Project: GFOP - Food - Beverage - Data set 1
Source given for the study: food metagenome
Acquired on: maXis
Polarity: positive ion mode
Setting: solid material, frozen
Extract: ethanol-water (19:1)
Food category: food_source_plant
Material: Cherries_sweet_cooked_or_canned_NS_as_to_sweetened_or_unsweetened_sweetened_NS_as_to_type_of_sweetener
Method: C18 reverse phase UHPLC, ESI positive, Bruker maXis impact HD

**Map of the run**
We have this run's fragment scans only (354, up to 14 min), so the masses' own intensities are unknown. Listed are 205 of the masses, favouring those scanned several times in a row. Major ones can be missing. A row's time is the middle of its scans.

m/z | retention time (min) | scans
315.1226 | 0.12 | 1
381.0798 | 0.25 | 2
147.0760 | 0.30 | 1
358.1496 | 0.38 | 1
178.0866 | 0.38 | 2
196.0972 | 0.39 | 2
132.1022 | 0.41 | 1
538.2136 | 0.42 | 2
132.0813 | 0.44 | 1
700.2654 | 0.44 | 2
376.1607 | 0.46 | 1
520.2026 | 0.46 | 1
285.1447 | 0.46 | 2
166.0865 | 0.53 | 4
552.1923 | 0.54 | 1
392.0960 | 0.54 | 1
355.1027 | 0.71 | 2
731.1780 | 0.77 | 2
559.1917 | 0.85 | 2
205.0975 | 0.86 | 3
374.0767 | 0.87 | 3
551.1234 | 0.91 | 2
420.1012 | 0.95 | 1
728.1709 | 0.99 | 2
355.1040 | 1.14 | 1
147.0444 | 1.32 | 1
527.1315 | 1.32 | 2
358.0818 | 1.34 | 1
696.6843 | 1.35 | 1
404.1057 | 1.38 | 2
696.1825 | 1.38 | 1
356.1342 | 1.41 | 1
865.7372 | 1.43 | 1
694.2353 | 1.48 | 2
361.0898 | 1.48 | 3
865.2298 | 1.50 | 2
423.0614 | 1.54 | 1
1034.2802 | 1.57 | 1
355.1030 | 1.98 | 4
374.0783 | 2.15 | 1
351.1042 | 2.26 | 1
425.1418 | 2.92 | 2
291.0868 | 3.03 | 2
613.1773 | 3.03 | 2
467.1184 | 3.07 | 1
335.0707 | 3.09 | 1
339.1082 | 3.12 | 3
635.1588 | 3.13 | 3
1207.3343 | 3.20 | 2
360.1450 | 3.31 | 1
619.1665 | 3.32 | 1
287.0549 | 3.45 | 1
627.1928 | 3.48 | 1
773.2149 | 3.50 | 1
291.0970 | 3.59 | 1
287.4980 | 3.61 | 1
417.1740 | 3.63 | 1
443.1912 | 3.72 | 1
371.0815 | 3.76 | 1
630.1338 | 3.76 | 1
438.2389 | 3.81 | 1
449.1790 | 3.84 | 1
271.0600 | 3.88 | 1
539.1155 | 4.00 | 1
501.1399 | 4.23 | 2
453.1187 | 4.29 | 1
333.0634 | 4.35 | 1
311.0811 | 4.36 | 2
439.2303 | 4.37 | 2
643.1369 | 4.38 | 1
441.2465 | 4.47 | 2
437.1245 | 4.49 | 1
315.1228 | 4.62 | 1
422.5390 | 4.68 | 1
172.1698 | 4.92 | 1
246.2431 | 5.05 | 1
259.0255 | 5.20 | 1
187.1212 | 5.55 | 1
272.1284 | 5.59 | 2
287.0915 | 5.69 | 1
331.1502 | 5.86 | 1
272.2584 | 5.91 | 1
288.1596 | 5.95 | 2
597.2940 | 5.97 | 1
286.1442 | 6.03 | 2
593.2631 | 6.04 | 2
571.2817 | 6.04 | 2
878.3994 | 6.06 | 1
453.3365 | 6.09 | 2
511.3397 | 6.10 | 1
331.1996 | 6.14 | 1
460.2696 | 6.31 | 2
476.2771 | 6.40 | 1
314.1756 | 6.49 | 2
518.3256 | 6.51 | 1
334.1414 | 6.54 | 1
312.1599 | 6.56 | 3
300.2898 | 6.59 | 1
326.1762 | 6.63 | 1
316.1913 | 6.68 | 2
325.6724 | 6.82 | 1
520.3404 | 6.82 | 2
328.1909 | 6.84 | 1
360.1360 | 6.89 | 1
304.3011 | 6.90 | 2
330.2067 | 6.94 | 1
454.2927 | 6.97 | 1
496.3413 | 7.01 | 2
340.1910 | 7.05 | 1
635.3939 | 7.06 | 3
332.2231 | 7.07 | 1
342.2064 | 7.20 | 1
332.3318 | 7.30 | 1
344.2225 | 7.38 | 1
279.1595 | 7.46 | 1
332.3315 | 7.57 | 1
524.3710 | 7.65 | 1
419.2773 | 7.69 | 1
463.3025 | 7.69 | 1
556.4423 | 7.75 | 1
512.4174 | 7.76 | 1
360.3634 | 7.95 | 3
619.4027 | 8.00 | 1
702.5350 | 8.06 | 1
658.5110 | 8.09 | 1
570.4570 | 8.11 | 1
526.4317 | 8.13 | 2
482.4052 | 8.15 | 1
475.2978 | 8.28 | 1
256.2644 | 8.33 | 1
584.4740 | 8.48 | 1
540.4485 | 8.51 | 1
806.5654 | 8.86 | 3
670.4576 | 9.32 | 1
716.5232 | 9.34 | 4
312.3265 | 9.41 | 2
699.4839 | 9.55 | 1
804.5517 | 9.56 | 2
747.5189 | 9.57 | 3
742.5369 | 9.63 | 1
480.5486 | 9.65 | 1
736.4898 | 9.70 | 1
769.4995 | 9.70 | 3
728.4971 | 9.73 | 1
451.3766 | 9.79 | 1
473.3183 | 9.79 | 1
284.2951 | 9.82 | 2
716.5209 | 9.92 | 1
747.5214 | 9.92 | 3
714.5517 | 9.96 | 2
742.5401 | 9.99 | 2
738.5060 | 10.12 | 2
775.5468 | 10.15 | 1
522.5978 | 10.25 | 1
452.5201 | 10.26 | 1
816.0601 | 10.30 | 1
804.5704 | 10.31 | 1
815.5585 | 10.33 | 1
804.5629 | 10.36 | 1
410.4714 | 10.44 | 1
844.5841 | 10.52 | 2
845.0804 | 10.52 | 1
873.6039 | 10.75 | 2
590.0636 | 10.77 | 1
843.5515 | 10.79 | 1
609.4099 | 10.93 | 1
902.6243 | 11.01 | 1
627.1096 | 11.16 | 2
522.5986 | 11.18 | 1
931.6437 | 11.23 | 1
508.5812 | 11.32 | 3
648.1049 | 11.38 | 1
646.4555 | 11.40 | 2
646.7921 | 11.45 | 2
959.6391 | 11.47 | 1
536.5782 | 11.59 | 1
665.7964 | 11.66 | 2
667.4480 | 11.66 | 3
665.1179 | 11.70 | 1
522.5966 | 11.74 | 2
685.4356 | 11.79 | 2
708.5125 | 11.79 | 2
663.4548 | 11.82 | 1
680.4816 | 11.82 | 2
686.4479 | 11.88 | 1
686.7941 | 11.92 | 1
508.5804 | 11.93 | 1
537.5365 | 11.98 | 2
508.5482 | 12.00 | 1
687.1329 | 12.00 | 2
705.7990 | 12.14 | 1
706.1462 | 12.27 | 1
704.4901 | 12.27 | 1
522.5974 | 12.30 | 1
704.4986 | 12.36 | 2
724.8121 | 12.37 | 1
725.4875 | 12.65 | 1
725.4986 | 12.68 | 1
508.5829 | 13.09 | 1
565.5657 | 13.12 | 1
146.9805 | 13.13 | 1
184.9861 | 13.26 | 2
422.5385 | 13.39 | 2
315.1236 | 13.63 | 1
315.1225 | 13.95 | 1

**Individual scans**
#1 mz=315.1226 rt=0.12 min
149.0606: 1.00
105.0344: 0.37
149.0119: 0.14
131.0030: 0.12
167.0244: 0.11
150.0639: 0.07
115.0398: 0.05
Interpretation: [M+H]+ of C18H18O5: Diethylene glycol dibenzoate, O=C(OCCOCCOC(=O)c1ccccc1)c1ccccc1, or an isomer much like it. Confidence 0.94.
Fragment ions:
105.0344 C7H5O+
115.0398 C5H7O3+
149.0606 C9H9O2+ loss of C9H10O3
Candidates for C18H18O5 [M+H]+, with the chance of each:
Diethylene glycol dibenzoate, O=C(OCCOCCOC(=O)c1ccccc1)c1ccccc1 0.41
something else 0.59

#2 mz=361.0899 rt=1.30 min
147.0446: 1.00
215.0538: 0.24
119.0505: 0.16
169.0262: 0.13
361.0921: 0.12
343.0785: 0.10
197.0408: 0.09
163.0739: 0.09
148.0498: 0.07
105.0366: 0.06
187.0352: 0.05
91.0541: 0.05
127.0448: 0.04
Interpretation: C16H18O8, [M+Na]+: 1,3,4-trihydroxy-5-[(E)-3-(4-hydroxyphenyl)prop-2-enoyl]oxycyclohexane-1-carboxylic acid or an isomer (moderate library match). O=C(C=Cc1ccc(O)cc1)OC1CC(O)(C(=O)O)CC(O)C1O.
Fragment ions:
91.0541 C7H7+
119.0505 C8H7O+
147.0446 C9H7O2+
169.0262 C9H6NaO2+ loss of C7H12O6
215.0538 C7H12NaO6+ loss of C9H6O2
361.0921 precursor

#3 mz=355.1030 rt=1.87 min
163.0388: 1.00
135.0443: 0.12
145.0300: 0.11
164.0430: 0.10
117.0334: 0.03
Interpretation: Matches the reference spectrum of Chlorogenic Acid. Formula C16H18O9, ion [M+H]+, structure O=C(C=Cc1ccc(O)c(O)c1)OC1CC(O)(C(=O)O)CC(O)C1O. Alternative with the same formula: Cryptochlorogenic acid (O=C(C=Cc1ccc(O)c(O)c1)OC1C(O)CC(O)(C(=O)O)CC1O).
Fragment ions:
117.0334 C8H5O+
135.0443 C8H7O2+
163.0388 C9H7O3+ loss of C7H12O6

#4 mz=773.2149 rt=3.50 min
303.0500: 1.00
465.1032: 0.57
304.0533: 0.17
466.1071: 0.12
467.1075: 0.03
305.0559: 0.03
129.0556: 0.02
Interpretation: [M+H]+ of C33H40O21; a weak lead is CC1OC(OCC2OC(Oc3cc(O)c4c(=O)c(OC5OC(CO)C(O)C(O)C5O)c(-c5ccc(O)c(O)c5)oc4c3)C(O)C(O)C2O)C(O)C(O)C1O or something close to it. Confidence 0.53.
Fragment ions:
303.0500 C15H11O7+
465.1032 C21H21O12+

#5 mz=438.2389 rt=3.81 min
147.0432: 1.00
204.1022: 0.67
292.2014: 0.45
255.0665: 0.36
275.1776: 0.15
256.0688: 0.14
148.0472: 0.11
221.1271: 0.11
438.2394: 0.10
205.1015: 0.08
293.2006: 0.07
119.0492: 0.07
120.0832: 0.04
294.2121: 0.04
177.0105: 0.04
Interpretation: [M+H]+ of C25H31N3O4, probably Dicoumaroyl Spermidine, O=C(C=Cc1ccc(O)cc1)NCCCCNCCCNC(=O)C=Cc1ccc(O)cc1. Confidence 0.76.
Fragment ions:
119.0492 C8H7O+ (piece *C=Cc1ccc(O)cc1)
147.0432 C7H5N3O+•
204.1022 C12H14NO2+ (piece *CCCNC(=O)C=Cc1ccc(O)cc1)
205.1015 C16H13+
255.0665 C15H11O4+ loss of C10H21N3
438.2394 precursor
Candidates for C25H31N3O4 [M+H]+, with the chance of each:
Dicoumaroyl Spermidine, O=C(C=Cc1ccc(O)cc1)NCCCCNCCCNC(=O)C=Cc1ccc(O)cc1 0.76
O=C1CC(c2ccc(O)cc2)NCCCN(C(=O)C=Cc2ccc(O)cc2)CCCCN1 0.07
something else 0.17

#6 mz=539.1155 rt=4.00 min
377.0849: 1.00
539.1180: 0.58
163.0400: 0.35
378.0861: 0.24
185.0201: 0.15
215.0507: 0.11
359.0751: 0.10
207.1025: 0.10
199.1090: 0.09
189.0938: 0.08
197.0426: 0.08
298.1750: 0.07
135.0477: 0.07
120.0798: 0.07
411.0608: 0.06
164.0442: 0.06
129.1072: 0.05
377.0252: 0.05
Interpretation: [M+Na]+ of C25H24O12; probably Isochlorogenic acid A, O=C(C=Cc1ccc(O)c(O)c1)OC1CC(O)(C(=O)O)CC(OC(=O)C=Cc2ccc(O)c(O)c2)C1O or a near isomer. Confidence 0.89.
Fragment ions:
163.0400 C9H7O3+
197.0426 C7H10NaO5+
199.1090 C12H16NaO+
207.1025 C12H15O3+
359.0751 C16H16NaO8+ loss of C9H8O4
377.0849 C16H18NaO9+ loss of C9H6O3
539.1180 precursor
Candidates for C25H24O12 [M+Na]+, with the chance of each:
Isochlorogenic acid A, O=C(C=Cc1ccc(O)c(O)c1)OC1CC(O)(C(=O)O)CC(OC(=O)C=Cc2ccc(O)c(O)c2)C1O 0.35
3,4-di-O-caffeoylquinic acid, O=C(C=Cc1ccc(O)c(O)c1)OC1CC(O)(C(=O)O)CC(O)C1OC(=O)C=Cc1ccc(O)c(O)c1 0.10
Cynarin, O=C(C=Cc1ccc(O)c(O)c1)OC1CC(OC(=O)C=Cc2ccc(O)c(O)c2)(C(=O)O)CC(O)C1O 0.08
1,4-Dicaffeoylquinic acid, O=C(C=Cc1ccc(O)c(O)c1)OC1C(O)CC(OC(=O)C=Cc2ccc(O)c(O)c2)(C(=O)O)CC1O 0.04
something else 0.43

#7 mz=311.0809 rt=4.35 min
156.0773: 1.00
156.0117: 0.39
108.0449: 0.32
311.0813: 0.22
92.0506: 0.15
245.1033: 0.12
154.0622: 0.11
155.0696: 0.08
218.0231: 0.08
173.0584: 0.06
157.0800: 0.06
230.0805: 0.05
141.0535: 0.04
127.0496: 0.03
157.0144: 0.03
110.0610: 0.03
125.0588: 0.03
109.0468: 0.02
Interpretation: [M+H]+ of C12H14N4O4S, probably Sulfadimethoxine, COc1cc(NS(=O)(=O)c2ccc(N)cc2)nc(OC)n1. Confidence 0.79.
Fragment ions:
92.0506 C6H6N+ (piece *c1ccc(N)cc1)
108.0449 C6H6NO+
154.0622 C6H8N3O2+ (piece *Nc1cc(OC)nc(OC)n1)
156.0117 C6H6NO2S+ (piece *S(=O)(=O)c1ccc(N)cc1)
156.0773 C6H10N3O2+ (piece *Nc1cc(OC)nc(OC)n1)
218.0231 C6H8N3O4S+ (piece *S(=O)(=O)Nc1cc(OC)nc(OC)n1)
245.1033 C12H13N4O2+ loss of H2O2S
311.0813 precursor
Candidates for C12H14N4O4S [M+H]+, with the chance of each:
Sulfadimethoxine, COc1cc(NS(=O)(=O)c2ccc(N)cc2)nc(OC)n1 0.79
sulphamoprine, COc1cc(OC)nc(NS(=O)(=O)c2ccc(N)cc2)n1 0.09
Sulfadoxine, COc1ncnc(NS(=O)(=O)c2ccc(N)cc2)c1OC 0.05
something else 0.07

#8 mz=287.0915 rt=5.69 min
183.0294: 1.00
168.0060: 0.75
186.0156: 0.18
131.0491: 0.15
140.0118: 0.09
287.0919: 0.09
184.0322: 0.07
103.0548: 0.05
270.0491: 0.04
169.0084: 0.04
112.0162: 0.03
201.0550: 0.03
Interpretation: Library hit: Dihydrooroxylin A; C16H14O5; [M+H]+; COc1c(O)cc2c(c1O)C(=O)CC(c1ccccc1)O2.
Fragment ions:
103.0548 C8H7+ loss of C8H8O5
131.0491 C9H7O+ loss of C7H8O4
168.0060 C7H4O5+•
183.0294 C8H7O5+ loss of C8H8
287.0919 precursor

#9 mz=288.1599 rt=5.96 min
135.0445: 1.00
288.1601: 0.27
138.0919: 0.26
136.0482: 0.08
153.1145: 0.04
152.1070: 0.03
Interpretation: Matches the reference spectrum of Piperanine. Formula C17H21NO3, ion [M+H]+, structure O=C(C=CCCc1ccc2c(c1)OCO2)N1CCCCC1.
Fragment ions:
135.0445 C8H7O2+ methylenedioxybenzyl or methoxybenzoyl
138.0919 C8H12NO+ (piece *C=CC(=O)N1CCCCC1)
152.1070 C9H14NO+ (piece *CC=CC(=O)N1CCCCC1)
288.1601 precursor

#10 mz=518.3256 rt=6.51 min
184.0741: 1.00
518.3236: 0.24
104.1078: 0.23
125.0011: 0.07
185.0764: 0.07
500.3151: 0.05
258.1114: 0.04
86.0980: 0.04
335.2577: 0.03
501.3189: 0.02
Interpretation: Fragments are those of a lysophosphatidylcholine. Mass fits LPC 18:3, C26H48NO7P, as [M+H]+.
Fragment ions:
104.1078 C5H14NO+
125.0011 C2H6O4P+
184.0741 C5H15NO4P+
258.1114 C8H21NO6P+
500.3151 C26H47NO6P+ loss of H2O
518.3236 precursor

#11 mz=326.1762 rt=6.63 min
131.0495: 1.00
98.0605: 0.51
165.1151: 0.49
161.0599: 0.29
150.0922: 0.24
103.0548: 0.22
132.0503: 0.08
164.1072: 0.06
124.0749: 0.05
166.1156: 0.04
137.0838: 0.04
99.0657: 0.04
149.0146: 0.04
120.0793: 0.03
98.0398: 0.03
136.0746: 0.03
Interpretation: [M+H]+ of C20H23NO3, probably O=C(C=CC=CCCC=Cc1ccc2c(c1)OCO2)N1CCCC1. Confidence 0.70. Likely class: Benzodioxoles.
Fragment ions:
98.0605 C5H8NO+ (piece *C(=O)N1CCCC1)
103.0548 C8H7+
131.0495 C9H7O+ loss of C11H17NO2
150.0922 C9H12NO+ (piece *C=CC=CC(=O)N1CCCC1)
161.0599 C10H9O2+ (piece *CC=Cc1ccc2c(c1)OCO2)
164.1072 C10H14NO+ (piece *CC=CC=CC(=O)N1CCCC1)
165.1151 C10H15NO+•
Candidates for C20H23NO3 [M+H]+, with the chance of each:
O=C(C=CC=CCCC=Cc1ccc2c(c1)OCO2)N1CCCC1 0.70
something else 0.30

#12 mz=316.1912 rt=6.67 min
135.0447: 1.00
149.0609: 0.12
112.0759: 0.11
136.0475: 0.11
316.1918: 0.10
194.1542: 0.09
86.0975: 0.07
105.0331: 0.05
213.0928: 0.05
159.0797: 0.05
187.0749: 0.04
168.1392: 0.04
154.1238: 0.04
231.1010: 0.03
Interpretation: [M+H]+ of C19H25NO3, probably piperettine, O=C(CCCCC=Cc1ccc2c(c1)OCO2)N1CCCCC1. Confidence 0.79.
Fragment ions:
86.0975 C5H12N+ (piece *N1CCCCC1)
105.0331 C7H5O+
112.0759 C6H10NO+ (piece *C(=O)N1CCCCC1)
135.0447 C8H7O2+ loss of C11H19NO
149.0609 C9H9O2+ (piece *C=Cc1ccc2c(c1)OCO2)
154.1238 C9H16NO+ (piece *CCCC(=O)N1CCCCC1)
168.1392 C10H18NO+ (piece *CCCCC(=O)N1CCCCC1)
194.1542 C12H20NO+ (piece *C=CCCCCC(=O)N1CCCCC1)
316.1918 precursor
Candidates for C19H25NO3 [M+H]+, with the chance of each:
piperettine, O=C(CCCCC=Cc1ccc2c(c1)OCO2)N1CCCCC1 0.79
something else 0.21

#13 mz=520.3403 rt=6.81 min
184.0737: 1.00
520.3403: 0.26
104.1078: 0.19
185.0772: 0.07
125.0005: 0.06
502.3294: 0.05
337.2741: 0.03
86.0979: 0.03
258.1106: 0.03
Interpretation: LPC 18:2, C26H50NO7P, [M+H]+; lysophosphatidylcholine by its class-specific fragments. Double-bond position and branching are not determined.
Fragment ions:
104.1078 C5H14NO+
125.0005 C2H6O4P+
184.0737 C5H15NO4P+
502.3294 C26H49NO6P+ loss of H2O
520.3403 precursor

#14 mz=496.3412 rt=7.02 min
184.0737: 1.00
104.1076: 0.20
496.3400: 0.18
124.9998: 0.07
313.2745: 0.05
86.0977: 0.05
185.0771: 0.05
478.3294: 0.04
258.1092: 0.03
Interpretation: LPC 16:0, C24H50NO7P, [M+H]+; lysophosphatidylcholine by its class-specific fragments.
Fragment ions:
104.1076 C5H14NO+
124.9998 C2H6O4P+
184.0737 C5H15NO4P+
313.2745 C19H37O3+ loss of C5H14NO4P
496.3400 precursor

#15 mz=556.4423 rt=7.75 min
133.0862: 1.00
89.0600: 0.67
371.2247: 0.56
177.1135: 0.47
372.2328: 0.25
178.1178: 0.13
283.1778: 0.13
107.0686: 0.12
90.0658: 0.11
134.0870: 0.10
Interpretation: [M+NH4]+ of C28H58O9; probably Octaethylene glycol monododecyl ether, CCCCCCCCCCCCOCCOCCOCCOCCOCCOCCOCCOCCO or a near isomer. Confidence 0.73.
Fragment ions:
89.0600 C4H9O2+
133.0862 C6H13O3+
177.1135 C8H17O4+
283.1778 C15H25NO4+•

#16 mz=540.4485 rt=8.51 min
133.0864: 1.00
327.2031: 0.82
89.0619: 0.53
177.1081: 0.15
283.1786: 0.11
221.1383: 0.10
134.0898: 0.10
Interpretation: [M+NH4]+ of C28H58O8; a weak lead is CCCCCCCCCCCCCCOCCOCCOCCOCCOCCOCCOCCO or something close to it. Confidence 0.59. Likely class: Organooxygen compounds.
Fragment ions:
327.2031 C14H31O8+

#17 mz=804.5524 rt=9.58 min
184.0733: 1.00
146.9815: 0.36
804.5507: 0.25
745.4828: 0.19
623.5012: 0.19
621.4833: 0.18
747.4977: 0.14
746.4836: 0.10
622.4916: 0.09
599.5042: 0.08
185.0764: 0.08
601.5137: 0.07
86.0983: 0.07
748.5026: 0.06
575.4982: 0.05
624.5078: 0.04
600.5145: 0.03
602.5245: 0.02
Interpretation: [M+H]+ of PC 38:7, C46H78NO8P. Confidence 0.92.
Fragment ions:
184.0733 C5H15NO4P+
599.5042 C39H67O4+
623.5012 C34H72O7P+ loss of C12H7NO
745.4828 C43H70O8P+ loss of C3H9N
747.4977 C43H72O8P+ loss of C3H7N
804.5507 precursor

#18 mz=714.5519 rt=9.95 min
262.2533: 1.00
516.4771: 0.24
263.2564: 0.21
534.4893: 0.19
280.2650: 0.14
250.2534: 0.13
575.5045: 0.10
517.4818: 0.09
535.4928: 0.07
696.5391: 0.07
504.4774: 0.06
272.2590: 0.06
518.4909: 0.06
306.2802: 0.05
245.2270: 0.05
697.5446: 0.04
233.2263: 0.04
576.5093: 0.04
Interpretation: Tentatively the lipid HexCer 34:2;O3 (C40H75NO9, [M+H]+). Confidence 0.53.
Fragment ions:
233.2263 C17H29+
245.2270 C18H29+
250.2534 C17H32N+
262.2533 C18H32N+
272.2590 C16H34NO2+
280.2650 C18H34NO+
306.2802 C20H36NO+
504.4774 C33H62NO2+
534.4893 C34H64NO3+ loss of C6H12O6
575.5045 C37H67O4+ loss of C3H9NO5

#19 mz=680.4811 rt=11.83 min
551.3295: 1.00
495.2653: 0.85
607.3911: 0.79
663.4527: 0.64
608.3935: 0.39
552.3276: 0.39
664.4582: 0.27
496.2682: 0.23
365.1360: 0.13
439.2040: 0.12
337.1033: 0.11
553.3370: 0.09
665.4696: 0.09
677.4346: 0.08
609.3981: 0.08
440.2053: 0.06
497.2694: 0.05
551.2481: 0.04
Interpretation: [M+NH4]+ of C42H63O4P, probably Tris(2,4-di-tert-butylphenyl)phosphate, CC(C)(C)c1ccc(OP(=O)(Oc2ccc(C(C)(C)C)cc2C(C)(C)C)Oc2ccc(C(C)(C)C)cc2C(C)(C)C)c(C(C)(C)C)c1.

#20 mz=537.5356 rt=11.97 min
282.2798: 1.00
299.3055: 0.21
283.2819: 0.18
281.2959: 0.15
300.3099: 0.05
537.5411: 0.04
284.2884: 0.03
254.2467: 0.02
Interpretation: [M+H]+ of C34H68N2O2; a weak lead is N-[2-(hexadecanoylamino)ethyl]hexadecanamide, CCCCCCCCCCCCCCCC(=O)NCCNC(=O)CCCCCCCCCCCCCCC or something close to it. Confidence 0.68.
Fragment ions:
281.2959 C18H37N2+
282.2798 C18H36NO+
537.5411 precursor

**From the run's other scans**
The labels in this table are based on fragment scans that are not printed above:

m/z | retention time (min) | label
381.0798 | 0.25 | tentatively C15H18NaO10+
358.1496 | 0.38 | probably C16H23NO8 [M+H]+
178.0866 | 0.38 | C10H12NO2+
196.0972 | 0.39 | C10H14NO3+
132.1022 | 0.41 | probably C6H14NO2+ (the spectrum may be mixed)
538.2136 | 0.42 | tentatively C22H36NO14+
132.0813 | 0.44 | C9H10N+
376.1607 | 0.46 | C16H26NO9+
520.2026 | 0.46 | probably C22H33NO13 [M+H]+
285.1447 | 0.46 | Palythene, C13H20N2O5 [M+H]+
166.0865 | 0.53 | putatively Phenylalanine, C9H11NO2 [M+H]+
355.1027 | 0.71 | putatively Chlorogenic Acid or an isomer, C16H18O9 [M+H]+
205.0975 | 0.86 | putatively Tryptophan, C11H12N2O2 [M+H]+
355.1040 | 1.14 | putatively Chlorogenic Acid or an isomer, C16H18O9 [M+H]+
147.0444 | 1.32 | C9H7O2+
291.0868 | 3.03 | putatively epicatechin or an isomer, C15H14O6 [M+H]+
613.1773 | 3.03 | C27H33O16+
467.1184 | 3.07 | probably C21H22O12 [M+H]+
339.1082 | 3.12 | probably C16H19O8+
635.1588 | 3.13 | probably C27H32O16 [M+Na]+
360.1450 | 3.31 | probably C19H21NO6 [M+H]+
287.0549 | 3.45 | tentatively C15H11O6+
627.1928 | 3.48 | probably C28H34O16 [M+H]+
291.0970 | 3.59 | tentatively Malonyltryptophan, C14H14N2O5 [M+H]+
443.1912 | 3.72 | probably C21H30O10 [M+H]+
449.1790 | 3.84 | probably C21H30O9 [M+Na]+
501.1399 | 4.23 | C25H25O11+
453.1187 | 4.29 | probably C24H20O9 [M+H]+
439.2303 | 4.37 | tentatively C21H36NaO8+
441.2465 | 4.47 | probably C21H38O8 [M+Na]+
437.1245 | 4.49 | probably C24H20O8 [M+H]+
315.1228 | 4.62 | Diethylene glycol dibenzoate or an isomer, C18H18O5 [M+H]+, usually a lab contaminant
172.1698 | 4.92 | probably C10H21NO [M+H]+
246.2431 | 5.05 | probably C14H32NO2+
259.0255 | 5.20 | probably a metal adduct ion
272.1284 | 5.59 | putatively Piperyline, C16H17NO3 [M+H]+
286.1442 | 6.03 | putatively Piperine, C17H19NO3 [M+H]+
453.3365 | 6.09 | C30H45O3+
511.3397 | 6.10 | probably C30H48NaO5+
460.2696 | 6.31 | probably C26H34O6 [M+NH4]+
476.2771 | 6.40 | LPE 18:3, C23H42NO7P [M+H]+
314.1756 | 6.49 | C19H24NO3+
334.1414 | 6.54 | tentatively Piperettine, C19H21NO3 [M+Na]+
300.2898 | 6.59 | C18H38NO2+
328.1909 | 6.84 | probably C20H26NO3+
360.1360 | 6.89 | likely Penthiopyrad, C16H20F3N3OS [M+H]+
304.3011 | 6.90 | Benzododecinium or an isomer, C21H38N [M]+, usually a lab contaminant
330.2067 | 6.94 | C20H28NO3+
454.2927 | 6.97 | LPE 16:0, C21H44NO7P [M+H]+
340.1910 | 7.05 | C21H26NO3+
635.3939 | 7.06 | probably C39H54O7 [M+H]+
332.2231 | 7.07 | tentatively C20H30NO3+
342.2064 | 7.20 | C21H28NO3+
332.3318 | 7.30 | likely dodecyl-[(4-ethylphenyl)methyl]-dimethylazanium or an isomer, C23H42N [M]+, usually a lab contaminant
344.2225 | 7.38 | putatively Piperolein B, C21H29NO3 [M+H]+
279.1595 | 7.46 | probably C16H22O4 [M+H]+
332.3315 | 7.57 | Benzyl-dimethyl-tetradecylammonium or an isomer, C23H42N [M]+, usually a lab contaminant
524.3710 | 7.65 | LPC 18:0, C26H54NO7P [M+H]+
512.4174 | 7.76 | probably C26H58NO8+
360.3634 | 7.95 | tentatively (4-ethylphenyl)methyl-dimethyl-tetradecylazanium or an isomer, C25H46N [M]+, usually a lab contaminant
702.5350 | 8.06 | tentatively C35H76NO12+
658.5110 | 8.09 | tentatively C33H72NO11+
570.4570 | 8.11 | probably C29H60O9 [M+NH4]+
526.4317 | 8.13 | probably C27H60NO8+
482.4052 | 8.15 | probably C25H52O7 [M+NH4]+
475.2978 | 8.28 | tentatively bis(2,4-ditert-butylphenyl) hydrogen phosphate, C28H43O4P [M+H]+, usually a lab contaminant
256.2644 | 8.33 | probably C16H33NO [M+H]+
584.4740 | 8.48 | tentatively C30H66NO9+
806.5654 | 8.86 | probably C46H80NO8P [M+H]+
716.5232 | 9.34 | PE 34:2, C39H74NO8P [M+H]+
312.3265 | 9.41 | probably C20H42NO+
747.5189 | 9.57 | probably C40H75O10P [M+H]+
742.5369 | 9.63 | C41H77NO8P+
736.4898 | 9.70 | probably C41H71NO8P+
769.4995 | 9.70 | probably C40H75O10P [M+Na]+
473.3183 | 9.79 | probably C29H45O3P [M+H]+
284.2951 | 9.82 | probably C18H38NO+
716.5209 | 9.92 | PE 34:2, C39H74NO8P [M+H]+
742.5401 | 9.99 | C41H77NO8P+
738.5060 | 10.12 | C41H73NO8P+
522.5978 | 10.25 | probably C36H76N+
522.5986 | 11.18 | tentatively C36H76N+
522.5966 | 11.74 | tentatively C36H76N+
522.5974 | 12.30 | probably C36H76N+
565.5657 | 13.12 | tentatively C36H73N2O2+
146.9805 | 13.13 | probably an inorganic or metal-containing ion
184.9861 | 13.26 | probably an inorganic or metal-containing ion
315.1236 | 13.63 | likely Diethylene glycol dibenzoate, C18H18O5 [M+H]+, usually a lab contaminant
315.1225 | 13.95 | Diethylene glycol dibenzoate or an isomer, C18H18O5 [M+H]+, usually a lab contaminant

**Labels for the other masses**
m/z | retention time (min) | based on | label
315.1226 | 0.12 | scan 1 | Diethylene glycol dibenzoate or an isomer, C18H18O5 [M+H]+, usually a lab contaminant
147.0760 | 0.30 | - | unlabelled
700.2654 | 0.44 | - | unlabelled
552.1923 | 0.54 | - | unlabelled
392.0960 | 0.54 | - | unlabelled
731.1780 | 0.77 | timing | probably [2M+Na]+ of the molecule that gives 355.1027 (putatively Chlorogenic Acid or an isomer)
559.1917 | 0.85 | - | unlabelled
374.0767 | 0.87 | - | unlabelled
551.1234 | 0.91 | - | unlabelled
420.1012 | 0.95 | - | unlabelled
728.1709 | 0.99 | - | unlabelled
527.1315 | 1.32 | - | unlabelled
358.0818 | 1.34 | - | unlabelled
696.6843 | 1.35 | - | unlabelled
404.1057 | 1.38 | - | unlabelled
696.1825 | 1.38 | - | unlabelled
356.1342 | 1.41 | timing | probably [M+NH4]+ of the molecule that gives 361.0898 (C16H18O8)
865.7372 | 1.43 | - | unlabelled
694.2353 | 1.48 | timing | probably [2M+NH4]+ of the molecule that gives 361.0898 (C16H18O8)
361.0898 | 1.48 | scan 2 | tentatively 1,3,4-trihydroxy-5-[(E)-3-(4-hydroxyphenyl)prop-2-enoyl]oxycyclohexane-1-carboxylic acid or an isomer, C16H18O8 [M+Na]+
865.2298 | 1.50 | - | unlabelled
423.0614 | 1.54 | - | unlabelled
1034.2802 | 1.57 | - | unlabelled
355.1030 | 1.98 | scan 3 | putatively Chlorogenic Acid or an isomer, C16H18O9 [M+H]+
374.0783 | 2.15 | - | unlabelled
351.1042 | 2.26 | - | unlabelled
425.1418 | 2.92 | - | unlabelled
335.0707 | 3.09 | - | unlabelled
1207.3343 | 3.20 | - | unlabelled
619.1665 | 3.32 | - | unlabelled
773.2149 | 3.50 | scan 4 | tentatively CC1OC(OCC2OC(Oc3cc(O)c4c(=O)c(OC5OC(CO)C(O)C(O)C5O)c(-c5ccc(O)c(O)c5)oc4c3)C(O)C(O)C2O)C(O)C(O)C1O or an isomer, C33H40O21 [M+H]+
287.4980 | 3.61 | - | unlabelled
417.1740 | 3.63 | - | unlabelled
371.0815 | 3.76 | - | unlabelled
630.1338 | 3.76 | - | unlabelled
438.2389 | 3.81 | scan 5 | likely Dicoumaroyl Spermidine, C25H31N3O4 [M+H]+
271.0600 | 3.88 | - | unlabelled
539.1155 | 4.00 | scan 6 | likely Isochlorogenic acid A or an isomer, C25H24O12 [M+Na]+
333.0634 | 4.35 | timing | probably [M+Na]+ of the molecule that gives 311.0811 (likely Sulfadimethoxine), often an added standard
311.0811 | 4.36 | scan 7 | likely Sulfadimethoxine, C12H14N4O4S [M+H]+, often an added standard
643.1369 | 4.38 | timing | probably [2M+Na]+ of the molecule that gives 311.0811 (likely Sulfadimethoxine), often an added standard
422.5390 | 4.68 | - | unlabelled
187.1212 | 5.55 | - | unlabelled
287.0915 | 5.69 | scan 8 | putatively Dihydrooroxylin A, C16H14O5 [M+H]+
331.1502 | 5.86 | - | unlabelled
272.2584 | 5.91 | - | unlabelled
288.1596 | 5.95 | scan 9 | putatively Piperanine, C17H21NO3 [M+H]+
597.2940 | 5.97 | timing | probably [2M+Na]+ of the molecule that gives 288.1596 (putatively Piperanine)
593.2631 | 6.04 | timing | probably [2M+Na]+ of the molecule that gives 286.1442 (putatively Piperine)
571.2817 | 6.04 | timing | probably [2M+H]+ of the molecule that gives 286.1442 (putatively Piperine)
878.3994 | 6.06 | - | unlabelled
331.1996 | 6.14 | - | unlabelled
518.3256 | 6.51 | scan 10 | LPC 18:3, C26H48NO7P [M+H]+
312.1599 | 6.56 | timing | probably [M+H]+ of the molecule that gives 334.1414 (tentatively Piperettine)
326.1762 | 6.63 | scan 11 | likely O=C(C=CC=CCCC=Cc1ccc2c(c1)OCO2)N1CCCC1, C20H23NO3 [M+H]+
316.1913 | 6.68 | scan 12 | likely piperettine, C19H25NO3 [M+H]+
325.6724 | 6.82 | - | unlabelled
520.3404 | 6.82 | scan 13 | LPC 18:2, C26H50NO7P [M+H]+
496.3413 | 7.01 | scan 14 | LPC 16:0, C24H50NO7P [M+H]+
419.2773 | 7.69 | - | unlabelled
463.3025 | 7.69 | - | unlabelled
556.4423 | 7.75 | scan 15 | likely Octaethylene glycol monododecyl ether or an isomer, C28H58O9 [M+NH4]+, usually a lab contaminant
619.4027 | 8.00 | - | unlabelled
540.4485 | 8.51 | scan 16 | tentatively CCCCCCCCCCCCCCOCCOCCOCCOCCOCCOCCOCCO or an isomer, C28H58O8 [M+NH4]+, usually a lab contaminant
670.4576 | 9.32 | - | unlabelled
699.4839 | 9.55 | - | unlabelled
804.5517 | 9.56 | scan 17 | PC 38:7, C46H78NO8P [M+H]+
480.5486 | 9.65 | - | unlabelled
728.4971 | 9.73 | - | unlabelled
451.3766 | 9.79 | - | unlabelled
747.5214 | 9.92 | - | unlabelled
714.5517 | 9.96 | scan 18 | tentatively HexCer 34:2;O3, C40H75NO9 [M+H]+
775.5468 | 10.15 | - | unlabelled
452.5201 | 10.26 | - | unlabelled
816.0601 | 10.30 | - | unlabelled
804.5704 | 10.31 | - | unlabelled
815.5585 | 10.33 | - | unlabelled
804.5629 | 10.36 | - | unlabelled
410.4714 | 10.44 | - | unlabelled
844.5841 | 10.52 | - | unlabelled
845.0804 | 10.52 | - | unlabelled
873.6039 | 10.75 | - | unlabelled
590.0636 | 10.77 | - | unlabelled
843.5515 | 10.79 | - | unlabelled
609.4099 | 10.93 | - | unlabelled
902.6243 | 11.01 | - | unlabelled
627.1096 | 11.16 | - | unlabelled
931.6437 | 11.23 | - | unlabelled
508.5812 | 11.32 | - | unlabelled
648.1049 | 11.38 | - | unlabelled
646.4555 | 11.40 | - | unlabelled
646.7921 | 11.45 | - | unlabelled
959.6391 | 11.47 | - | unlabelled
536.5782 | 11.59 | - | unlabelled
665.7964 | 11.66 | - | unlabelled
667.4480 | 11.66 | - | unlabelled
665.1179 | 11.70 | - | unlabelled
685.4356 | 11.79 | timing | probably [M+Na]+ of the molecule that gives 680.4816 (likely Tris(2,4-di-tert-butylphenyl)phosphate), usually a lab contaminant
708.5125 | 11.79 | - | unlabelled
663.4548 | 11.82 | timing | probably [M+H]+ of the molecule that gives 680.4816 (likely Tris(2,4-di-tert-butylphenyl)phosphate), usually a lab contaminant
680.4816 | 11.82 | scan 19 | likely Tris(2,4-di-tert-butylphenyl)phosphate, C42H63O4P [M+NH4]+, usually a lab contaminant
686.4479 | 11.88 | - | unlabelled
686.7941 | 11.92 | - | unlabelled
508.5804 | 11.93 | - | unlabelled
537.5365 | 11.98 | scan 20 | tentatively N-[2-(hexadecanoylamino)ethyl]hexadecanamide or an isomer, C34H68N2O2 [M+H]+, usually a lab contaminant
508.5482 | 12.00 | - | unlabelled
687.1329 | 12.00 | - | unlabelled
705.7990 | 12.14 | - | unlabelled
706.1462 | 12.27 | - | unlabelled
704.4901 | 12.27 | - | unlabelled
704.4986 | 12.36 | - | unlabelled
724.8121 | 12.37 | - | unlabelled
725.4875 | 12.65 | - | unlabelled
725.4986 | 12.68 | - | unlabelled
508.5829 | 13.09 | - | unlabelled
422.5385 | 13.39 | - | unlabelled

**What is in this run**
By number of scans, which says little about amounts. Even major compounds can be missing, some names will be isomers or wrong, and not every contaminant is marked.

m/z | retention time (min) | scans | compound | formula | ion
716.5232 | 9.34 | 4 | PE 34:2 | C39H74NO8P | [M+H]+
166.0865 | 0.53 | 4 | putatively Phenylalanine | C9H11NO2 | [M+H]+
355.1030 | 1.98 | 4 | putatively Chlorogenic Acid or an isomer | C16H18O9 | [M+H]+
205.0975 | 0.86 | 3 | putatively Tryptophan | C11H12N2O2 | [M+H]+
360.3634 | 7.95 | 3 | tentatively (4-ethylphenyl)methyl-dimethyl-tetradecylazanium or an isomer, usually a lab contaminant | C25H46N | [M]+
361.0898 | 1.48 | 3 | tentatively 1,3,4-trihydroxy-5-[(E)-3-(4-hydroxyphenyl)prop-2-enoyl]oxycyclohexane-1-carboxylic acid or an isomer | C16H18O8 | [M+Na]+
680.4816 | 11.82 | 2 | likely Tris(2,4-di-tert-butylphenyl)phosphate, usually a lab contaminant | C42H63O4P | [M+NH4]+
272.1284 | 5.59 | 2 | putatively Piperyline | C16H17NO3 | [M+H]+
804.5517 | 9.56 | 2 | PC 38:7 | C46H78NO8P | [M+H]+
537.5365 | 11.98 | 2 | tentatively N-[2-(hexadecanoylamino)ethyl]hexadecanamide or an isomer, usually a lab contaminant | C34H68N2O2 | [M+H]+
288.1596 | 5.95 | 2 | putatively Piperanine | C17H21NO3 | [M+H]+
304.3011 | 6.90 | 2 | Benzododecinium or an isomer, usually a lab contaminant | C21H38N | [M]+
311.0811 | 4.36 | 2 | likely Sulfadimethoxine, often an added standard | C12H14N4O4S | [M+H]+
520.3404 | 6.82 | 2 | LPC 18:2 | C26H50NO7P | [M+H]+
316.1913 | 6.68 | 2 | likely piperettine | C19H25NO3 | [M+H]+
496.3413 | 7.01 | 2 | LPC 16:0 | C24H50NO7P | [M+H]+
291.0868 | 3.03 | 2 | putatively epicatechin or an isomer | C15H14O6 | [M+H]+
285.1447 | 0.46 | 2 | Palythene | C13H20N2O5 | [M+H]+
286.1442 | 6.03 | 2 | putatively Piperine | C17H19NO3 | [M+H]+
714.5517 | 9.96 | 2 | tentatively HexCer 34:2;O3 | C40H75NO9 | [M+H]+
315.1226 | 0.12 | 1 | Diethylene glycol dibenzoate or an isomer, usually a lab contaminant | C18H18O5 | [M+H]+
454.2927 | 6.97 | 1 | LPE 16:0 | C21H44NO7P | [M+H]+
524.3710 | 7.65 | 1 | LPC 18:0 | C26H54NO7P | [M+H]+
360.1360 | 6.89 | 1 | likely Penthiopyrad | C16H20F3N3OS | [M+H]+
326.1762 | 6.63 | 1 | likely O=C(C=CC=CCCC=Cc1ccc2c(c1)OCO2)N1CCCC1 | C20H23NO3 | [M+H]+
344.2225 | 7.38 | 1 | putatively Piperolein B | C21H29NO3 | [M+H]+
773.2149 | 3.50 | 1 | tentatively CC1OC(OCC2OC(Oc3cc(O)c4c(=O)c(OC5OC(CO)C(O)C(O)C5O)c(-c5ccc(O)c(O)c5)oc4c3)C(O)C(O)C2O)C(O)C(O)C1O or an isomer | C33H40O21 | [M+H]+
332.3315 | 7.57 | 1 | Benzyl-dimethyl-tetradecylammonium or an isomer, usually a lab contaminant | C23H42N | [M]+
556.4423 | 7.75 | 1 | likely Octaethylene glycol monododecyl ether or an isomer, usually a lab contaminant | C28H58O9 | [M+NH4]+
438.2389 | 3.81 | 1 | likely Dicoumaroyl Spermidine | C25H31N3O4 | [M+H]+
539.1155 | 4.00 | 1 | likely Isochlorogenic acid A or an isomer | C25H24O12 | [M+Na]+
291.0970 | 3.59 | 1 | tentatively Malonyltryptophan | C14H14N2O5 | [M+H]+
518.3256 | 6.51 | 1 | LPC 18:3 | C26H48NO7P | [M+H]+
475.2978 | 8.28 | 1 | tentatively bis(2,4-ditert-butylphenyl) hydrogen phosphate, usually a lab contaminant | C28H43O4P | [M+H]+
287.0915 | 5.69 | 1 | putatively Dihydrooroxylin A | C16H14O5 | [M+H]+
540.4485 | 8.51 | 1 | tentatively CCCCCCCCCCCCCCOCCOCCOCCOCCOCCOCCOCCO or an isomer, usually a lab contaminant | C28H58O8 | [M+NH4]+
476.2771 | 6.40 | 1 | LPE 18:3 | C23H42NO7P | [M+H]+
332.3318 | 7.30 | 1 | likely dodecyl-[(4-ethylphenyl)methyl]-dimethylazanium or an isomer, usually a lab contaminant | C23H42N | [M]+